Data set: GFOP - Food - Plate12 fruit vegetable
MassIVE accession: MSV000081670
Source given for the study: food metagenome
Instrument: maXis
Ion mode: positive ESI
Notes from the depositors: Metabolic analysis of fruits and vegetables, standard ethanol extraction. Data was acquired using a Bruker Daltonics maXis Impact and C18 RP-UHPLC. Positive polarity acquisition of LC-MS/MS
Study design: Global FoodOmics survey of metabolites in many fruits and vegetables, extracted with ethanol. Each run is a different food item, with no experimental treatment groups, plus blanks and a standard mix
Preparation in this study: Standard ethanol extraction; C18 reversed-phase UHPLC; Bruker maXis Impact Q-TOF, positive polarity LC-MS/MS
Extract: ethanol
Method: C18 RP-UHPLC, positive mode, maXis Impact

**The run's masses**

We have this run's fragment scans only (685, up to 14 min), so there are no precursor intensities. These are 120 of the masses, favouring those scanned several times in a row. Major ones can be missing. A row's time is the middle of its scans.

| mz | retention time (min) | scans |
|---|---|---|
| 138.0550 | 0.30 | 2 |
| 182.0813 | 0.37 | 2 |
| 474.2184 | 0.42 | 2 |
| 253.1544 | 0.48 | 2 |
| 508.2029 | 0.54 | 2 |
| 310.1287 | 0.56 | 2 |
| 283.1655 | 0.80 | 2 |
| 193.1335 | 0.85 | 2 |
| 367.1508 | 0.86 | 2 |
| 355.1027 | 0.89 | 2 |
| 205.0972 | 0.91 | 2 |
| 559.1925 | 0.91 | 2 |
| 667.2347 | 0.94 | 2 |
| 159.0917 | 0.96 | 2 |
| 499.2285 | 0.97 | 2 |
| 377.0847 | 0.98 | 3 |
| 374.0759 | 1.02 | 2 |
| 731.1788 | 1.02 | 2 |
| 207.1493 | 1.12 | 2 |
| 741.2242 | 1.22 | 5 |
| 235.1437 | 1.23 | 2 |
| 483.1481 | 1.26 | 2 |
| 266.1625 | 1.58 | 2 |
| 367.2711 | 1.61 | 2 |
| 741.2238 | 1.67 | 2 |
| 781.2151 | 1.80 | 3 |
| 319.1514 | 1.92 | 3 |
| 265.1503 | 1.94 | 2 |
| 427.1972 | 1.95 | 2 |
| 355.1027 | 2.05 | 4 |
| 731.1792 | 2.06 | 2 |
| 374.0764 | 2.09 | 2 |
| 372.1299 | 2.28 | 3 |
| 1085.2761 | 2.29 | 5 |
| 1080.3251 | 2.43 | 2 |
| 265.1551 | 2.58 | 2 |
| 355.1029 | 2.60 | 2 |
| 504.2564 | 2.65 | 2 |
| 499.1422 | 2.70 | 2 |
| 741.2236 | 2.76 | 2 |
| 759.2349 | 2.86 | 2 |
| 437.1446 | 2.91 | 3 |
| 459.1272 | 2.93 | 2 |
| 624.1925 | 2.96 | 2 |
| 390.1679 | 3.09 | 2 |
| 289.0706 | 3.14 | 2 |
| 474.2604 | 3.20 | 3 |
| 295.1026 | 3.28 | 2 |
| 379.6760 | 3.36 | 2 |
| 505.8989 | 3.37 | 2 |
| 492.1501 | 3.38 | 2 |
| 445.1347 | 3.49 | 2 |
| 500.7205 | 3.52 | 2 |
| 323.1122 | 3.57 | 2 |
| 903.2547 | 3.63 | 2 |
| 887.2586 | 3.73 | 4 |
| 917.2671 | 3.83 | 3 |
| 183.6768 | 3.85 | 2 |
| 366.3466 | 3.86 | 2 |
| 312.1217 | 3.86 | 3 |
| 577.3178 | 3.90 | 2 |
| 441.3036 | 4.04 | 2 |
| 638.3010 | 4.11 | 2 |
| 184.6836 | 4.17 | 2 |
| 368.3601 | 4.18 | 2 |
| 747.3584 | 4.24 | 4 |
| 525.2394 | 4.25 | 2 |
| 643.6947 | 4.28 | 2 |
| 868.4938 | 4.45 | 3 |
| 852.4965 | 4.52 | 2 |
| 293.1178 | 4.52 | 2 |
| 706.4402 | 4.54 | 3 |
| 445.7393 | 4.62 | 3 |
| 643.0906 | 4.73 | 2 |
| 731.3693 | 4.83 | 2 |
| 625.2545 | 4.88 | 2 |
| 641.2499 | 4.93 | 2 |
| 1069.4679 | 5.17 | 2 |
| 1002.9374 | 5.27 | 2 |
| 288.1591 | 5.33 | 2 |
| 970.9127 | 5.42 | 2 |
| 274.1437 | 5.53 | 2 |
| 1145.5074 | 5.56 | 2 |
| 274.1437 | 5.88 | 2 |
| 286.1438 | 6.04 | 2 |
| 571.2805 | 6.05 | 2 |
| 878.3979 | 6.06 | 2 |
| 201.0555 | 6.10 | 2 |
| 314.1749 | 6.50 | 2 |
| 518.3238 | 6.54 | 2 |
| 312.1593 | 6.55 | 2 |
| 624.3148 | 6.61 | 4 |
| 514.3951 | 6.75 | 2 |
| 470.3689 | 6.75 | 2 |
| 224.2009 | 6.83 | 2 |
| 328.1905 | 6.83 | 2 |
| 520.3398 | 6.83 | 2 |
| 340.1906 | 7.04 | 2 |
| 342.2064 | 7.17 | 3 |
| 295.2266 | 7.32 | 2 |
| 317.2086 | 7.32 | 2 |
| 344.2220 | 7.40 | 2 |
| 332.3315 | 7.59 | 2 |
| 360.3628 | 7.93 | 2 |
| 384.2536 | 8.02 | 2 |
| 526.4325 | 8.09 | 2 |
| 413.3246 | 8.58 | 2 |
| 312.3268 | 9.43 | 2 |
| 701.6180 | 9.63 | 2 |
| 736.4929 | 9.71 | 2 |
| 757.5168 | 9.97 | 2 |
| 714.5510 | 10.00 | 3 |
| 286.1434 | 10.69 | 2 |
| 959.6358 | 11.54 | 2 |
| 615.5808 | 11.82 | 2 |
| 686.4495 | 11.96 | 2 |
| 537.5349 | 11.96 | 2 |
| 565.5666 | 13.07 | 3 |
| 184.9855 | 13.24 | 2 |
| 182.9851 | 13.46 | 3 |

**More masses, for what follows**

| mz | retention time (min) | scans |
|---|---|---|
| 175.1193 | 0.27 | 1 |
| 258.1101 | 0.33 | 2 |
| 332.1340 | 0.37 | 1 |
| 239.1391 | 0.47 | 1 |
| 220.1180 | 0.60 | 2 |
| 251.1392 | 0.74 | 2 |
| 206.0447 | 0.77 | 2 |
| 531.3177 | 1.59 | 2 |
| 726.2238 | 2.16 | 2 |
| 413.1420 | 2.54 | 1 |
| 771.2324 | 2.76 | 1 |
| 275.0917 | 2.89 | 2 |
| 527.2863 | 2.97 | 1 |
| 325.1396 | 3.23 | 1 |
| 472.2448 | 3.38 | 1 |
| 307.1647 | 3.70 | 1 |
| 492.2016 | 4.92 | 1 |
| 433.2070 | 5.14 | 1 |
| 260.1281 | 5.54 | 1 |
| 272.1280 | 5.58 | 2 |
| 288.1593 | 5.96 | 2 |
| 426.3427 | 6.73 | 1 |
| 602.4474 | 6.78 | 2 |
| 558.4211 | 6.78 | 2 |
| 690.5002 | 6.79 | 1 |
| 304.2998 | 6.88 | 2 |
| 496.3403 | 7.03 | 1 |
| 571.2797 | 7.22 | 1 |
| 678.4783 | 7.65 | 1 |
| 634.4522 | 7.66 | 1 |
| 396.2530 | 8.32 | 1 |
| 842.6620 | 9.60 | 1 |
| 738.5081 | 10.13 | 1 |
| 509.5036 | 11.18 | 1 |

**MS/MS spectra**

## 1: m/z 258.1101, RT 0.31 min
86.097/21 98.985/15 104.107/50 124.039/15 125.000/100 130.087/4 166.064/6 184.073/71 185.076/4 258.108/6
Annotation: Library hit: Glycero-3-phosphocholine; C8H20NO6P; [M+H]+; C[N+](C)(C)CCOP(=O)([O-])OCC(O)CO. Class: Lipids and lipid-like molecules / Glycerophospholipids.
Peak assignments: m/z 258.108 C8H21NO6P+ (precursor); m/z 184.073 C5H15NO4P+ phosphocholine head group; m/z 125.000 C2H6O4P+; m/z 104.107 C5H14NO+ choline; m/z 98.985 H4O4P+; m/z 86.097 C5H12N+

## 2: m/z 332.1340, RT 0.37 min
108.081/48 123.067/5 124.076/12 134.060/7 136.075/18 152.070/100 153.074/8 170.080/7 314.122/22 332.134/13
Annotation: [M+H]+ of C14H21NO8; a weak lead is Pyridoxine + O-Hex, Cc1ncc(COC2OC(CO)C(O)C(O)C2O)c(CO)c1O or something close to it. Likely class: Pyridines and derivatives.
Peak assignments: m/z 332.134 C14H22NO8+ (precursor); m/z 314.122 C14H20NO7+; m/z 170.080 C8H12NO3+; m/z 152.070 C8H10NO2+; m/z 136.075 C8H10NO+; m/z 134.060 C8H8NO+; m/z 124.076 C7H10NO+; m/z 108.081 C7H10N+
Chance of each structure for C14H21NO8 [M+H]+: 0.24 Pyridoxine + O-Hex, Cc1ncc(COC2OC(CO)C(O)C(O)C2O)c(CO)c1O; 0.06 Cc1ncc(COCC2OC(O)C(O)C(O)C2O)c(CO)c1O; 0.04 Cc1ncc(COC2(CO)OC(CO)C(O)C2O)c(CO)c1O; 0.66 something else

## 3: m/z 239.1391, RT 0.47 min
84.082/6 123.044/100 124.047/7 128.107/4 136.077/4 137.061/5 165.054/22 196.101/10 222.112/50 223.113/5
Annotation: Tentatively N-(3-aminopropyl)-3-(3,4-dihydroxyphenyl)propanimidic acid, NCCCNC(=O)CCc1ccc(O)c(O)c1 (C12H18N2O3, [M+H]+). Likely class: Phenols.
Peak assignments: m/z 222.112 C12H16NO3+; m/z 165.054 C9H9O3+; m/z 123.044 C7H7O2+
Chance of each structure for C12H18N2O3 [M+H]+: 0.69 N-(3-aminopropyl)-3-(3,4-dihydroxyphenyl)propanimidic acid, NCCCNC(=O)CCc1ccc(O)c(O)c1; 0.31 something else

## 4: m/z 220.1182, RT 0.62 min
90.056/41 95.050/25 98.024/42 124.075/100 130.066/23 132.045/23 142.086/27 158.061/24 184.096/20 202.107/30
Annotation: C9H17NO5, [M+H]+: pantothenic acid or an isomer (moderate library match). C(=O)(NCCC(=O)O)C(O)C(C)(C)CO. (Organic oxygen compounds / Organooxygen compounds).
Peak assignments: m/z 202.107 C9H16NO4+; m/z 184.096 C9H14NO3+; m/z 142.086 C7H12NO2+; m/z 124.075 C7H10NO+; m/z 98.024 C4H4NO2+; m/z 95.050 C6H7O+; m/z 90.056 C3H8NO2+

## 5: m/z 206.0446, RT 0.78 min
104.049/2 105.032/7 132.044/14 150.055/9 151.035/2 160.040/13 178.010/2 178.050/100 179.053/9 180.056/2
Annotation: Tentatively xanthurenic acid, O=C(O)c1cc(O)c2cccc(O)c2n1 (C10H7NO4, [M+H]+). Likely class: Quinolines and derivatives.
Peak assignments: m/z 178.050 C9H8NO3+; m/z 160.040 C9H6NO2+; m/z 150.055 C8H8NO2+; m/z 132.044 C8H6NO+
Chance of each structure for C10H7NO4 [M+H]+: 0.66 xanthurenic acid, O=C(O)c1cc(O)c2cccc(O)c2n1; 0.04 6-hydroxykynurenic acid, O=C(O)c1cc(=O)c2cc(O)ccc2[nH]1; 0.30 something else

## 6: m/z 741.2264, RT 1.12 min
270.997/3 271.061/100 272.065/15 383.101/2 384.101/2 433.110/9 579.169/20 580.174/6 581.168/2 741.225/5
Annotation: [M+H]+ of Apigenin 7-rutinoside-4'-glucoside (C33H40O19); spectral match. CC1OC(OCC2OC(Oc3cc(O)c4c(=O)cc(-c5ccc(OC6OC(CO)C(O)C(O)C6O)cc5)oc4c3)C(O)C(O)C2O)C(O)C(O)C1O Alternative with the same formula: CC1OC(OC2C(Oc3cc(O)c4c(=O)cc(-c5ccc(O)cc5)oc4c3)OC(COC3OC(CO)C(O)C(O)C3O)C(O)C2O)C(O)C(O)C1O. Compound class: Phenylpropanoids and polyketides / Flavonoids.
Peak assignments: m/z 741.225 C33H41O19+ (precursor); m/z 579.169 C27H31O14+; m/z 271.061 C15H11O5+

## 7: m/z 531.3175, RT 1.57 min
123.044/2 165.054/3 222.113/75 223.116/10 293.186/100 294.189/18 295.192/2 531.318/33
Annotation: Likely Kukoamine A, O=C(CCc1ccc(O)c(O)c1)NCCCNCCCCNCCCNC(=O)CCc1ccc(O)c(O)c1 (C28H42N4O6, [M+H]+). Likely class: Phenols.
Peak assignments: m/z 531.318 C28H43N4O6+ (precursor); m/z 293.186 C16H25N2O3+ from *CCCCNCCCNC(=O)CCc1ccc(O)c(O)c1; m/z 222.113 C12H16NO3+ from *CCCNC(=O)CCc1ccc(O)c(O)c1
Chance of each structure for C28H42N4O6 [M+H]+: 0.82 Kukoamine A, O=C(CCc1ccc(O)c(O)c1)NCCCNCCCCNCCCNC(=O)CCc1ccc(O)c(O)c1; 0.14 Kukoamine B, NCCCN(CCCCNCCCNC(=O)CCc1ccc(O)c(O)c1)C(=O)CCc1ccc(O)c(O)c1; 0.04 something else

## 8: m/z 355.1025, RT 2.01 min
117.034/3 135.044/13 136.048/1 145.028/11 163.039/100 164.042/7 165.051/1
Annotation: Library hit: Chlorogenic Acid; C16H18O9; [M+H]+; O=C(C=Cc1ccc(O)c(O)c1)OC1CC(O)(C(=O)O)CC(O)C1O. Alternative with the same formula: Cryptochlorogenic acid (O=C(C=Cc1ccc(O)c(O)c1)OC1C(O)CC(O)(C(=O)O)CC1O). Class: Organic oxygen compounds > Organooxygen compounds.
Peak assignments: m/z 163.039 C9H7O3+; m/z 145.028 C9H5O2+; m/z 135.044 C8H7O2+; m/z 117.034 C8H5O+

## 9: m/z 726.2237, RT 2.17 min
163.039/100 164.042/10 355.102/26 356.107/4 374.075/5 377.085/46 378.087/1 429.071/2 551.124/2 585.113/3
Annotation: Likely Chlorogenic Acid, O=C(C=Cc1ccc(O)c(O)c1)OC1CC(O)(C(=O)O)CC(O)C1O (C16H18O9, [2M+NH4]+). Another ion of the same compound would help confirm this.
Peak assignments: m/z 355.102 C16H19O9+; m/z 163.039 C9H7O3+ caffeoyl acylium

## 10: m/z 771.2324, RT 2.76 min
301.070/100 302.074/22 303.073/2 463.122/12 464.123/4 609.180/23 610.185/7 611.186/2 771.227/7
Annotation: [M+H]+ of C34H42O20; a weak lead is COc1ccc(-c2cc(=O)c3c(O)cc(OC4OC(COC5OC(C)C(O)C(O)C5O)C(OC5OC(CO)C(O)C(O)C5O)C(O)C4O)cc3o2)cc1O or something close to it. Likely class: Flavonoids.
Peak assignments: m/z 771.227 C34H43O20+ (precursor); m/z 609.180 C28H33O15+; m/z 463.122 C22H23O11+; m/z 301.070 C16H13O6+

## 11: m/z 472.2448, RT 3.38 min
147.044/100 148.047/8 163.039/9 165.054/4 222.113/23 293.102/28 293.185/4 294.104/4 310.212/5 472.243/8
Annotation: Tentatively O=C(C=Cc1ccc(O)c(O)c1)NCCCCNCCCNC(=O)CCc1ccc(O)c(O)c1 (C25H33N3O6, [M+H]+).
Peak assignments: m/z 472.243 C25H34N3O6+ (precursor); m/z 310.212 C16H28N3O3+; m/z 293.185 C16H25N2O3+; m/z 293.102 C15H17O6+; m/z 222.113 C12H16NO3+; m/z 163.039 C9H7O3+; m/z 147.044 C9H7O2+
Chance of each structure for C25H33N3O6 [M+H]+: 0.58 O=C(C=Cc1ccc(O)c(O)c1)NCCCCNCCCNC(=O)CCc1ccc(O)c(O)c1; 0.42 something else

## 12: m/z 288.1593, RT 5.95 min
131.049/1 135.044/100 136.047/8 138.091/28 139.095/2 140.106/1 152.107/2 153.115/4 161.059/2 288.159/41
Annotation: Neutral formula C17H21NO3 ([M+H]+); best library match Piperanine, SMILES O=C(C=CCCc1ccc2c(c1)OCO2)N1CCCCC1. Class: Benzodioxoles.
Peak assignments: m/z 288.159 C17H22NO3+ (precursor); m/z 161.059 C10H9O2+; m/z 152.107 C9H14NO+ from *CC=CC(=O)N1CCCCC1; m/z 140.106 C8H14NO+ from *C=CC(=O)N1CCCCC1; m/z 138.091 C8H12NO+ from *C=CC(=O)N1CCCCC1; m/z 135.044 C8H7O2+ methylenedioxybenzyl or methoxybenzoyl; m/z 131.049 C9H7O+

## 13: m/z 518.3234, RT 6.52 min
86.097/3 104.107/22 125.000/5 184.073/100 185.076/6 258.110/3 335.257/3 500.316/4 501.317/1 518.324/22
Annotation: [M+H]+ of LPC 18:3, C26H48NO7P (rule-based lipid annotation). The chain is known only by its carbons and double bonds.
Peak assignments: m/z 518.324 C26H49NO7P+ (precursor); m/z 184.073 C5H15NO4P+; m/z 125.000 C2H6O4P+; m/z 104.107 C5H14NO+

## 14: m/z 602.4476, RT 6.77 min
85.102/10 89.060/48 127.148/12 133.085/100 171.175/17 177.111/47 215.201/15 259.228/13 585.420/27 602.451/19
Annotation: Tentatively CCCCCCCCCOCCOCCOCCOCCOCCOCCOCCOCCOCCOCCO (C29H60O11, [M+NH4]+). Likely class: Organooxygen compounds.
Peak assignments: m/z 602.451 C29H64NO11+ (precursor); m/z 585.420 C29H61O11+; m/z 259.228 C15H31O3+; m/z 215.201 C13H27O2+; m/z 177.111 C8H17O4+; m/z 171.175 C11H23O+; m/z 133.085 C6H13O3+; m/z 127.148 C9H19+; m/z 89.060 C4H9O2+; m/z 85.102 C6H13+
Chance of each structure for C29H60O11 [M+NH4]+: 0.63 CCCCCCCCCOCCOCCOCCOCCOCCOCCOCCOCCOCCOCCO; 0.37 something else

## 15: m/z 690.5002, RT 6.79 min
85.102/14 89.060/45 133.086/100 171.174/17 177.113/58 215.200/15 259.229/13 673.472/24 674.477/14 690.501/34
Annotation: Tentatively CCCCCCCCCOCCOCCOCCOCCOCCOCCOCCOCCOCCOCCOCCOCCO (C33H68O13, [M+NH4]+).
Peak assignments: m/z 690.501 C33H72NO13+ (precursor); m/z 673.472 C33H69O13+; m/z 259.229 C18H29N+•; m/z 215.200 C13H27O2+; m/z 177.113 C8H17O4+; m/z 171.174 C11H23O+; m/z 133.086 C6H13O3+; m/z 89.060 C4H9O2+; m/z 85.102 C6H13+
Chance of each structure for C33H68O13 [M+NH4]+: 0.52 CCCCCCCCCOCCOCCOCCOCCOCCOCCOCCOCCOCCOCCOCCOCCO; 0.48 something else

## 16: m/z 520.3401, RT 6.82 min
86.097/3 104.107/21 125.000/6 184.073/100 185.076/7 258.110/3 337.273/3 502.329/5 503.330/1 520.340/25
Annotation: lysophosphatidylcholine; LPC 18:2; C26H50NO7P; [M+H]+.
Peak assignments: m/z 520.340 C26H51NO7P+ (precursor); m/z 502.329 C26H49NO6P+; m/z 184.073 C5H15NO4P+; m/z 125.000 C2H6O4P+; m/z 104.107 C5H14NO+

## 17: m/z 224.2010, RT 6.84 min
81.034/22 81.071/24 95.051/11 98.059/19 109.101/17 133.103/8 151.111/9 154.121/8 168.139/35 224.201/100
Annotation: Probably FA 10:2 amide of isobutylamine, C14H25NO, as [M+H]+.
Peak assignments: m/z 224.201 C14H26NO+ (precursor); m/z 168.139 C10H18NO+; m/z 151.111 C10H15O+; m/z 109.101 C8H13+; m/z 81.071 C6H9+; m/z 81.034 C5H5O+

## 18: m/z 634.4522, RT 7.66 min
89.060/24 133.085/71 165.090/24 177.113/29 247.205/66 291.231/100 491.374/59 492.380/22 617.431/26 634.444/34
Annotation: [M+NH4]+ of C33H60O10; a weak lead is Nonoxynol-9, CCCCCCCCCc1ccc(OCCOCCOCCOCCOCCOCCOCCOCCOCCO)cc1 or something close to it. The call may need more than this one scan.
Peak assignments: m/z 491.374 C30H51O5+; m/z 291.231 C19H31O2+; m/z 247.205 C17H27O+; m/z 165.090 C10H13O2+; m/z 133.085 C6H13O3+; m/z 89.060 C4H9O2+
Chance of each structure for C33H60O10 [M+NH4]+: 0.31 Nonoxynol-9, CCCCCCCCCc1ccc(OCCOCCOCCOCCOCCOCCOCCOCCOCCO)cc1; 0.69 something else

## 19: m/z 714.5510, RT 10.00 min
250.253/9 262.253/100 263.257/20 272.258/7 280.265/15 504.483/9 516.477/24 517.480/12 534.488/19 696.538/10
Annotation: Tentatively the lipid HexCer 34:2;O3 (C40H75NO9, [M+H]+).
Peak assignments: m/z 696.538 C40H74NO8+; m/z 534.488 C34H64NO3+; m/z 516.477 C34H62NO2+; m/z 280.265 C18H34NO+; m/z 272.258 C16H34NO2+; m/z 262.253 C18H32N+; m/z 250.253 C17H32N+

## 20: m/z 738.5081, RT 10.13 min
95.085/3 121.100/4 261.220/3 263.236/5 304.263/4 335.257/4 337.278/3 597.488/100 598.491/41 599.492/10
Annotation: [M+H]+ of PE 36:5, C41H72NO8P (rule-based lipid annotation). Only the total of carbons and double bonds is known.
Peak assignments: m/z 597.488 C39H65O4+; m/z 304.263 C20H34NO+; m/z 263.236 C18H31O+

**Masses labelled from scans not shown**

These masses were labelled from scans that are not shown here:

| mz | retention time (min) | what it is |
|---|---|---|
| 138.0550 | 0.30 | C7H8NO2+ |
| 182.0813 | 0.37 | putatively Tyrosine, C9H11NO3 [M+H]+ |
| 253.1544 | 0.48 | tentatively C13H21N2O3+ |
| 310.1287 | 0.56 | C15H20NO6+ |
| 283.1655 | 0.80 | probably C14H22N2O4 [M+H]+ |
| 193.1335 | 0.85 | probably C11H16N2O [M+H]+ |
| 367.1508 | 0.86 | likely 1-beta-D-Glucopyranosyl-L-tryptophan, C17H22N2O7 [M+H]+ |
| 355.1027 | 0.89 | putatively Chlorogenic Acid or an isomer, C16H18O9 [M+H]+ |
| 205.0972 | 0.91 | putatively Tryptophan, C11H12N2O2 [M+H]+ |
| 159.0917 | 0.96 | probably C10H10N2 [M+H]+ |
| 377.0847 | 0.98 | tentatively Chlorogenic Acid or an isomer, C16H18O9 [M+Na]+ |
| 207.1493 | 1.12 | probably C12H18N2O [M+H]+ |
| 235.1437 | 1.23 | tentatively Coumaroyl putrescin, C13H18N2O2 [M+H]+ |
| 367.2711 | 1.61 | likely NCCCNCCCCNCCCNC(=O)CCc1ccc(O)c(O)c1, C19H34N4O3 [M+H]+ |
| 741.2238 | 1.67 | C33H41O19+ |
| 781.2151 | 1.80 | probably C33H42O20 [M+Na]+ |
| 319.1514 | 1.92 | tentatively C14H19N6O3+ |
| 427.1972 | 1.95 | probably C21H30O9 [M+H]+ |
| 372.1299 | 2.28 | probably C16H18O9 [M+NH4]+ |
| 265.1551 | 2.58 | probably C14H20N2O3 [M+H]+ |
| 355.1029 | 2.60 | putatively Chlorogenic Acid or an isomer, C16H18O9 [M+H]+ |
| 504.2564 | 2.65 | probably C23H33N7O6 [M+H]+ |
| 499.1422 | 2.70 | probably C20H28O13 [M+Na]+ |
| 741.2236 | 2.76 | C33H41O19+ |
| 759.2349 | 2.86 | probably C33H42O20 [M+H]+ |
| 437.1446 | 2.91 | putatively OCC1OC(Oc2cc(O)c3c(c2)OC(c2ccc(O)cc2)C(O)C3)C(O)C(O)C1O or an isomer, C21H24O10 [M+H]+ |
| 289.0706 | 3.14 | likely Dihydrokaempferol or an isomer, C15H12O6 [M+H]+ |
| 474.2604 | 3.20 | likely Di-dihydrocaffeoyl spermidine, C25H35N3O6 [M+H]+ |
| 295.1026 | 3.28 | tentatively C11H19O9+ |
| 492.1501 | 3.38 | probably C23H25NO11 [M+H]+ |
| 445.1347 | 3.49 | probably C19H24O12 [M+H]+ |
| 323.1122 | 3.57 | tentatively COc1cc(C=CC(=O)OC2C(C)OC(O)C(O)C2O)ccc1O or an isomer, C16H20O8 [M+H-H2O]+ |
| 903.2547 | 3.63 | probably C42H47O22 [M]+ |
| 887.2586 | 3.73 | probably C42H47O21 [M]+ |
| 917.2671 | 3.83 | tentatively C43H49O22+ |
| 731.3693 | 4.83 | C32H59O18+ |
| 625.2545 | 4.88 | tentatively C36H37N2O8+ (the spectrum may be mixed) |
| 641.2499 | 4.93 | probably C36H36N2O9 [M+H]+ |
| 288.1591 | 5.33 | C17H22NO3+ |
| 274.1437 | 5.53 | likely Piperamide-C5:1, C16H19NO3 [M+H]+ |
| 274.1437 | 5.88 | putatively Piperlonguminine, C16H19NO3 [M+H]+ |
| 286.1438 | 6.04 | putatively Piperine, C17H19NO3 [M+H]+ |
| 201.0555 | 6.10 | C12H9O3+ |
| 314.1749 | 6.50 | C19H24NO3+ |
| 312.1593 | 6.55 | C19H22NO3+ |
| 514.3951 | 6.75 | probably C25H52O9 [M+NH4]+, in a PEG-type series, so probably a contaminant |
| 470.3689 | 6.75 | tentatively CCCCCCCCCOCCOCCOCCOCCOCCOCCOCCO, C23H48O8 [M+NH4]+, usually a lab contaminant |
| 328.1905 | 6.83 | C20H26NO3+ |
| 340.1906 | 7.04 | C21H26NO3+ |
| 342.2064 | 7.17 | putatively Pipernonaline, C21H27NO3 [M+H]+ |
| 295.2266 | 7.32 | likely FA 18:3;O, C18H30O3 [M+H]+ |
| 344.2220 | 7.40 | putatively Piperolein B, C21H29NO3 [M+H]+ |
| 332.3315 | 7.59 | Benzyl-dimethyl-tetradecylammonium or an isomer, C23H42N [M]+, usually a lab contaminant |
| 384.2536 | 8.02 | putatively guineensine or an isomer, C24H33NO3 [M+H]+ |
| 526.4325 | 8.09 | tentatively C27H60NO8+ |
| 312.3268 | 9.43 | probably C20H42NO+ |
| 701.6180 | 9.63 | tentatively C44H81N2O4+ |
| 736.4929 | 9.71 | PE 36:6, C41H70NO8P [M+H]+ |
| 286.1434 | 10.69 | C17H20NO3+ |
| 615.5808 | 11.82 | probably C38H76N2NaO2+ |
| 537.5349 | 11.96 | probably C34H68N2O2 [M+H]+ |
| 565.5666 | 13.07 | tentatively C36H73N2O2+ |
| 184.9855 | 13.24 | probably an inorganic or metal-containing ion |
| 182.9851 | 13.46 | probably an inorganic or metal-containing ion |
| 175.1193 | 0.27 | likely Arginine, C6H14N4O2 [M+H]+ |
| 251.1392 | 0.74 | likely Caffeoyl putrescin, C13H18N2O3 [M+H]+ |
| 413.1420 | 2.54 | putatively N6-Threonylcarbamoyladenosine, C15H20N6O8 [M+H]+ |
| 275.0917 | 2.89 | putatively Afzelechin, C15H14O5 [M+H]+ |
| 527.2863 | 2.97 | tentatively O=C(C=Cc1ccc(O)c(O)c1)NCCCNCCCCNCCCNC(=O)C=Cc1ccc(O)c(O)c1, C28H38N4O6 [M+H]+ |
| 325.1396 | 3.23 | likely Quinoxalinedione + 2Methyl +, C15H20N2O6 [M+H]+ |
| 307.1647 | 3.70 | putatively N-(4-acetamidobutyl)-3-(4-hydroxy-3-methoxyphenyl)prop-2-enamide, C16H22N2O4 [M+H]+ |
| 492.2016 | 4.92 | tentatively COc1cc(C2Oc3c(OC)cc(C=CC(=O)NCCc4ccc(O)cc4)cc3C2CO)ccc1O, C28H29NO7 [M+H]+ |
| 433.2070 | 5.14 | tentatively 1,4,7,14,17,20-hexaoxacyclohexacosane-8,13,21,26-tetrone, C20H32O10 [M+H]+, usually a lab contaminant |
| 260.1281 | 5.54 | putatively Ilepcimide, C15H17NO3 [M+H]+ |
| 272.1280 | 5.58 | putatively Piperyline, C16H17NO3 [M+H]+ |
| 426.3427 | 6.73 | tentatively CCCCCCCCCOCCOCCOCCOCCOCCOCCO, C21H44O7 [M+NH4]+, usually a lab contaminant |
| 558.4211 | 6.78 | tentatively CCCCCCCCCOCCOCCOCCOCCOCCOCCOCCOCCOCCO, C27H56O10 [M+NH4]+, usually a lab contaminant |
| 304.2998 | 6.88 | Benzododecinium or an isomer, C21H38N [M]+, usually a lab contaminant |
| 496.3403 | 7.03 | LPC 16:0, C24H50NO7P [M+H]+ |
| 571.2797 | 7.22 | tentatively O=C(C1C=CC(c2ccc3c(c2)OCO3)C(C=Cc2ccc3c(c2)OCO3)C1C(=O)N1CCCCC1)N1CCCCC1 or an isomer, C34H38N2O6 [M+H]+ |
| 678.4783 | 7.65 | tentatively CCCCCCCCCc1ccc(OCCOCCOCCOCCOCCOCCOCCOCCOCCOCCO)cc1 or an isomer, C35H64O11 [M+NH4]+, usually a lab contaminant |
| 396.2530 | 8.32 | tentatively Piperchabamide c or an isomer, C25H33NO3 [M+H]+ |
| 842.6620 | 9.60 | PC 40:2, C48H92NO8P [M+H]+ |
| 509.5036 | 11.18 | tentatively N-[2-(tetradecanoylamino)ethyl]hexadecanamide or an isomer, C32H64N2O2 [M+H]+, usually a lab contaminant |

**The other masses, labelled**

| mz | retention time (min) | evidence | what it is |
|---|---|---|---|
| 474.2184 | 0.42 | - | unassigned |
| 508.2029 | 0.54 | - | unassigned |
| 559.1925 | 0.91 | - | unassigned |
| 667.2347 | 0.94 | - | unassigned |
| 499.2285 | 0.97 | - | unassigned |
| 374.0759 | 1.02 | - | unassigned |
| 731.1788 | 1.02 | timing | probably [2M+Na]+ of the molecule that gives 377.0847 (tentatively Chlorogenic Acid or an isomer) |
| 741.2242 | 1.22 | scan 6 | putatively Apigenin 7-rutinoside-4'-glucoside or an isomer, C33H40O19 [M+H]+ |
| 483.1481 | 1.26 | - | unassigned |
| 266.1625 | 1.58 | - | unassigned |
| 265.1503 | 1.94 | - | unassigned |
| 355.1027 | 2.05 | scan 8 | putatively Chlorogenic Acid or an isomer, C16H18O9 [M+H]+ |
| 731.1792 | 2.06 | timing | probably [2M+Na]+ of the molecule that gives 355.1027 (putatively Chlorogenic Acid or an isomer) |
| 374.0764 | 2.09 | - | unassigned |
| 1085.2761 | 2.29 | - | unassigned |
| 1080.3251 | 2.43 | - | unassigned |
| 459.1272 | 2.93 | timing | probably [M+Na]+ of the molecule that gives 437.1446 (C21H24O10) |
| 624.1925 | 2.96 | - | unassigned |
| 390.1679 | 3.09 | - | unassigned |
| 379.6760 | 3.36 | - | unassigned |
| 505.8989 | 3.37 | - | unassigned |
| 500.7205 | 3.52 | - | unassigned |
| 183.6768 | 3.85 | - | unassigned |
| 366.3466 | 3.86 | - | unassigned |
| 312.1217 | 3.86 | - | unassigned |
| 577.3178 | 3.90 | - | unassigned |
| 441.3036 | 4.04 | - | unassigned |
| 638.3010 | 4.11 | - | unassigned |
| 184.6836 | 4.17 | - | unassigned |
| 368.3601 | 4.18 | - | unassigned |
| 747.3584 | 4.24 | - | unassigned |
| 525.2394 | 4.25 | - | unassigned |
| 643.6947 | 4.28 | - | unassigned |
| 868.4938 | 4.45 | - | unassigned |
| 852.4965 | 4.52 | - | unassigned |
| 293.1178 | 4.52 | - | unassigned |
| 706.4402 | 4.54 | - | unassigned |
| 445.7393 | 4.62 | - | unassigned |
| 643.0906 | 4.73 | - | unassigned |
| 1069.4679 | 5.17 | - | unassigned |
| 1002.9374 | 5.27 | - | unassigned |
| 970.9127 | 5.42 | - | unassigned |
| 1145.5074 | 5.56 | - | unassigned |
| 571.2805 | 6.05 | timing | probably [2M+H]+ of the molecule that gives 286.1438 (putatively Piperine) |
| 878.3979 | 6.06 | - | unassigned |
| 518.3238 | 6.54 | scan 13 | LPC 18:3, C26H48NO7P [M+H]+ |
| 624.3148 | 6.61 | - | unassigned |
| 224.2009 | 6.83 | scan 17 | likely FA 10:2 amide of isobutylamine, C14H25NO [M+H]+ |
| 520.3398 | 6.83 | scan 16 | LPC 18:2, C26H50NO7P [M+H]+ |
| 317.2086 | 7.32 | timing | probably [M+Na]+ of the molecule that gives 295.2266 (likely FA 18:3;O) |
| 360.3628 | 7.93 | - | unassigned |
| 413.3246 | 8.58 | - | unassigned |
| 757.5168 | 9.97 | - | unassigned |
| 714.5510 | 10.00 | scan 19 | tentatively HexCer 34:2;O3, C40H75NO9 [M+H]+ |
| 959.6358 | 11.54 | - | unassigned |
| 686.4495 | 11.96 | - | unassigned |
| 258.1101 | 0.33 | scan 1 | putatively Glycero-3-phosphocholine, C8H20NO6P [M+H]+ |
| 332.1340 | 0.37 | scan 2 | tentatively Pyridoxine + O-Hex or an isomer, C14H21NO8 [M+H]+ |
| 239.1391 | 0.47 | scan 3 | tentatively N-(3-aminopropyl)-3-(3,4-dihydroxyphenyl)propanimidic acid, C12H18N2O3 [M+H]+ |
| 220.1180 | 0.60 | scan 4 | tentatively pantothenic acid or an isomer, C9H17NO5 [M+H]+ |
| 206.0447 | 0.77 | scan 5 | tentatively xanthurenic acid, C10H7NO4 [M+H]+ |
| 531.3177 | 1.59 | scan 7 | likely Kukoamine A, C28H42N4O6 [M+H]+ |
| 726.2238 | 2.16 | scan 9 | likely Chlorogenic Acid, C16H18O9 [2M+NH4]+ |
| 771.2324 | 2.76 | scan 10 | tentatively COc1ccc(-c2cc(=O)c3c(O)cc(OC4OC(COC5OC(C)C(O)C(O)C5O)C(OC5OC(CO)C(O)C(O)C5O)C(O)C4O)cc3o2)cc1O or an isomer, C34H42O20 [M+H]+ |
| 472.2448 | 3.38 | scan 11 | tentatively O=C(C=Cc1ccc(O)c(O)c1)NCCCCNCCCNC(=O)CCc1ccc(O)c(O)c1, C25H33N3O6 [M+H]+ |
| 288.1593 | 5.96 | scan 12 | putatively Piperanine, C17H21NO3 [M+H]+ |
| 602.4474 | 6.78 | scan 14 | tentatively CCCCCCCCCOCCOCCOCCOCCOCCOCCOCCOCCOCCOCCO, C29H60O11 [M+NH4]+, usually a lab contaminant |
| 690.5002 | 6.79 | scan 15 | tentatively CCCCCCCCCOCCOCCOCCOCCOCCOCCOCCOCCOCCOCCOCCOCCO, C33H68O13 [M+NH4]+, usually a lab contaminant |
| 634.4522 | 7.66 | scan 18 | tentatively Nonoxynol-9 or an isomer, C33H60O10 [M+NH4]+, usually a lab contaminant |
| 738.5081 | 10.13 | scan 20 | PE 36:5, C41H72NO8P [M+H]+ |

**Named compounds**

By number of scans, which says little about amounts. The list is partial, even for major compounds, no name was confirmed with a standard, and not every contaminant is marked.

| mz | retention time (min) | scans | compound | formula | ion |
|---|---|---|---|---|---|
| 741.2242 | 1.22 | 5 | putatively Apigenin 7-rutinoside-4'-glucoside or an isomer | C33H40O19 | [M+H]+ |
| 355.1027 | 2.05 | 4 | putatively Chlorogenic Acid or an isomer | C16H18O9 | [M+H]+ |
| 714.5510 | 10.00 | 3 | tentatively HexCer 34:2;O3 | C40H75NO9 | [M+H]+ |
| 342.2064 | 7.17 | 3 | putatively Pipernonaline | C21H27NO3 | [M+H]+ |
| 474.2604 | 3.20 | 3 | likely Di-dihydrocaffeoyl spermidine | C25H35N3O6 | [M+H]+ |
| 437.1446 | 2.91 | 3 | putatively OCC1OC(Oc2cc(O)c3c(c2)OC(c2ccc(O)cc2)C(O)C3)C(O)C(O)C1O or an isomer | C21H24O10 | [M+H]+ |
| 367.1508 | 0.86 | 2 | likely 1-beta-D-Glucopyranosyl-L-tryptophan | C17H22N2O7 | [M+H]+ |
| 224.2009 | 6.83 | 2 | likely FA 10:2 amide of isobutylamine | C14H25NO | [M+H]+ |
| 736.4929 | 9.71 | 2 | PE 36:6 | C41H70NO8P | [M+H]+ |
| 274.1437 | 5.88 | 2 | putatively Piperlonguminine | C16H19NO3 | [M+H]+ |
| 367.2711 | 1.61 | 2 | likely NCCCNCCCCNCCCNC(=O)CCc1ccc(O)c(O)c1 | C19H34N4O3 | [M+H]+ |
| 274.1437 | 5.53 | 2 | likely Piperamide-C5:1 | C16H19NO3 | [M+H]+ |
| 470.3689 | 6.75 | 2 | tentatively CCCCCCCCCOCCOCCOCCOCCOCCOCCOCCO, usually a lab contaminant | C23H48O8 | [M+NH4]+ |
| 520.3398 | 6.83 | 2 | LPC 18:2 | C26H50NO7P | [M+H]+ |
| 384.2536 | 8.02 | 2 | putatively guineensine or an isomer | C24H33NO3 | [M+H]+ |
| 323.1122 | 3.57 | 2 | tentatively COc1cc(C=CC(=O)OC2C(C)OC(O)C(O)C2O)ccc1O or an isomer | C16H20O8 | [M+H-H2O]+ |
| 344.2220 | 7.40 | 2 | putatively Piperolein B | C21H29NO3 | [M+H]+ |
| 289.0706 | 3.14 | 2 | likely Dihydrokaempferol or an isomer | C15H12O6 | [M+H]+ |
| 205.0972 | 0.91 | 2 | putatively Tryptophan | C11H12N2O2 | [M+H]+ |
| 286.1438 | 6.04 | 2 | putatively Piperine | C17H19NO3 | [M+H]+ |
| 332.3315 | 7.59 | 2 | Benzyl-dimethyl-tetradecylammonium or an isomer, usually a lab contaminant | C23H42N | [M]+ |
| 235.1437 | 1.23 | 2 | tentatively Coumaroyl putrescin | C13H18N2O2 | [M+H]+ |
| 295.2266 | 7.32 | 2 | likely FA 18:3;O | C18H30O3 | [M+H]+ |
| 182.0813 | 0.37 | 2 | putatively Tyrosine | C9H11NO3 | [M+H]+ |
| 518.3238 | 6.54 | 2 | LPC 18:3 | C26H48NO7P | [M+H]+ |
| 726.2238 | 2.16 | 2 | likely Chlorogenic Acid | C16H18O9 | [2M+NH4]+ |
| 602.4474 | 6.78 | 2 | tentatively CCCCCCCCCOCCOCCOCCOCCOCCOCCOCCOCCOCCOCCO, usually a lab contaminant | C29H60O11 | [M+NH4]+ |
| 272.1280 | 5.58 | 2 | putatively Piperyline | C16H17NO3 | [M+H]+ |
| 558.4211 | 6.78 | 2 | tentatively CCCCCCCCCOCCOCCOCCOCCOCCOCCOCCOCCOCCO, usually a lab contaminant | C27H56O10 | [M+NH4]+ |
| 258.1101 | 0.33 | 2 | putatively Glycero-3-phosphocholine | C8H20NO6P | [M+H]+ |
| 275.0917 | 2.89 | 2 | putatively Afzelechin | C15H14O5 | [M+H]+ |
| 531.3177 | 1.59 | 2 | likely Kukoamine A | C28H42N4O6 | [M+H]+ |
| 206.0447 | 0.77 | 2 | tentatively xanthurenic acid | C10H7NO4 | [M+H]+ |
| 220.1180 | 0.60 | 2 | tentatively pantothenic acid or an isomer | C9H17NO5 | [M+H]+ |
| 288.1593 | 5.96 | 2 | putatively Piperanine | C17H21NO3 | [M+H]+ |
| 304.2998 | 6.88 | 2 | Benzododecinium or an isomer, usually a lab contaminant | C21H38N | [M]+ |
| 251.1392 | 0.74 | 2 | likely Caffeoyl putrescin | C13H18N2O3 | [M+H]+ |
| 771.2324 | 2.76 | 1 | tentatively COc1ccc(-c2cc(=O)c3c(O)cc(OC4OC(COC5OC(C)C(O)C(O)C5O)C(OC5OC(CO)C(O)C(O)C5O)C(O)C4O)cc3o2)cc1O or an isomer | C34H42O20 | [M+H]+ |
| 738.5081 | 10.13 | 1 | PE 36:5 | C41H72NO8P | [M+H]+ |
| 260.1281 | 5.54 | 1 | putatively Ilepcimide | C15H17NO3 | [M+H]+ |
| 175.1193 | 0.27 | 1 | likely Arginine | C6H14N4O2 | [M+H]+ |
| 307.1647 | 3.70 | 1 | putatively N-(4-acetamidobutyl)-3-(4-hydroxy-3-methoxyphenyl)prop-2-enamide | C16H22N2O4 | [M+H]+ |
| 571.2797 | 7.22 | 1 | tentatively O=C(C1C=CC(c2ccc3c(c2)OCO3)C(C=Cc2ccc3c(c2)OCO3)C1C(=O)N1CCCCC1)N1CCCCC1 or an isomer | C34H38N2O6 | [M+H]+ |
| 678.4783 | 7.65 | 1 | tentatively CCCCCCCCCc1ccc(OCCOCCOCCOCCOCCOCCOCCOCCOCCOCCO)cc1 or an isomer, usually a lab contaminant | C35H64O11 | [M+NH4]+ |
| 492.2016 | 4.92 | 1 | tentatively COc1cc(C2Oc3c(OC)cc(C=CC(=O)NCCc4ccc(O)cc4)cc3C2CO)ccc1O | C28H29NO7 | [M+H]+ |
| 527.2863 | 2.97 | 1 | tentatively O=C(C=Cc1ccc(O)c(O)c1)NCCCNCCCCNCCCNC(=O)C=Cc1ccc(O)c(O)c1 | C28H38N4O6 | [M+H]+ |
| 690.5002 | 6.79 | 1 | tentatively CCCCCCCCCOCCOCCOCCOCCOCCOCCOCCOCCOCCOCCOCCOCCO, usually a lab contaminant | C33H68O13 | [M+NH4]+ |
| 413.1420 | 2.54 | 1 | putatively N6-Threonylcarbamoyladenosine | C15H20N6O8 | [M+H]+ |
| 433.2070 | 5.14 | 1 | tentatively 1,4,7,14,17,20-hexaoxacyclohexacosane-8,13,21,26-tetrone, usually a lab contaminant | C20H32O10 | [M+H]+ |
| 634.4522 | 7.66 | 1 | tentatively Nonoxynol-9 or an isomer, usually a lab contaminant | C33H60O10 | [M+NH4]+ |
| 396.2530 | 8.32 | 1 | tentatively Piperchabamide c or an isomer | C25H33NO3 | [M+H]+ |
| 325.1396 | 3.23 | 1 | likely Quinoxalinedione + 2Methyl + | C15H20N2O6 | [M+H]+ |
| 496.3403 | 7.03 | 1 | LPC 16:0 | C24H50NO7P | [M+H]+ |
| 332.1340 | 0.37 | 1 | tentatively Pyridoxine + O-Hex or an isomer | C14H21NO8 | [M+H]+ |
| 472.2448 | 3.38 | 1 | tentatively O=C(C=Cc1ccc(O)c(O)c1)NCCCCNCCCNC(=O)CCc1ccc(O)c(O)c1 | C25H33N3O6 | [M+H]+ |
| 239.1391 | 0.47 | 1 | tentatively N-(3-aminopropyl)-3-(3,4-dihydroxyphenyl)propanimidic acid | C12H18N2O3 | [M+H]+ |
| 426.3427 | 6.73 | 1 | tentatively CCCCCCCCCOCCOCCOCCOCCOCCOCCO, usually a lab contaminant | C21H44O7 | [M+NH4]+ |
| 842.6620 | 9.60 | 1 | PC 40:2 | C48H92NO8P | [M+H]+ |
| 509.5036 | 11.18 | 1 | tentatively N-[2-(tetradecanoylamino)ethyl]hexadecanamide or an isomer, usually a lab contaminant | C32H64N2O2 | [M+H]+ |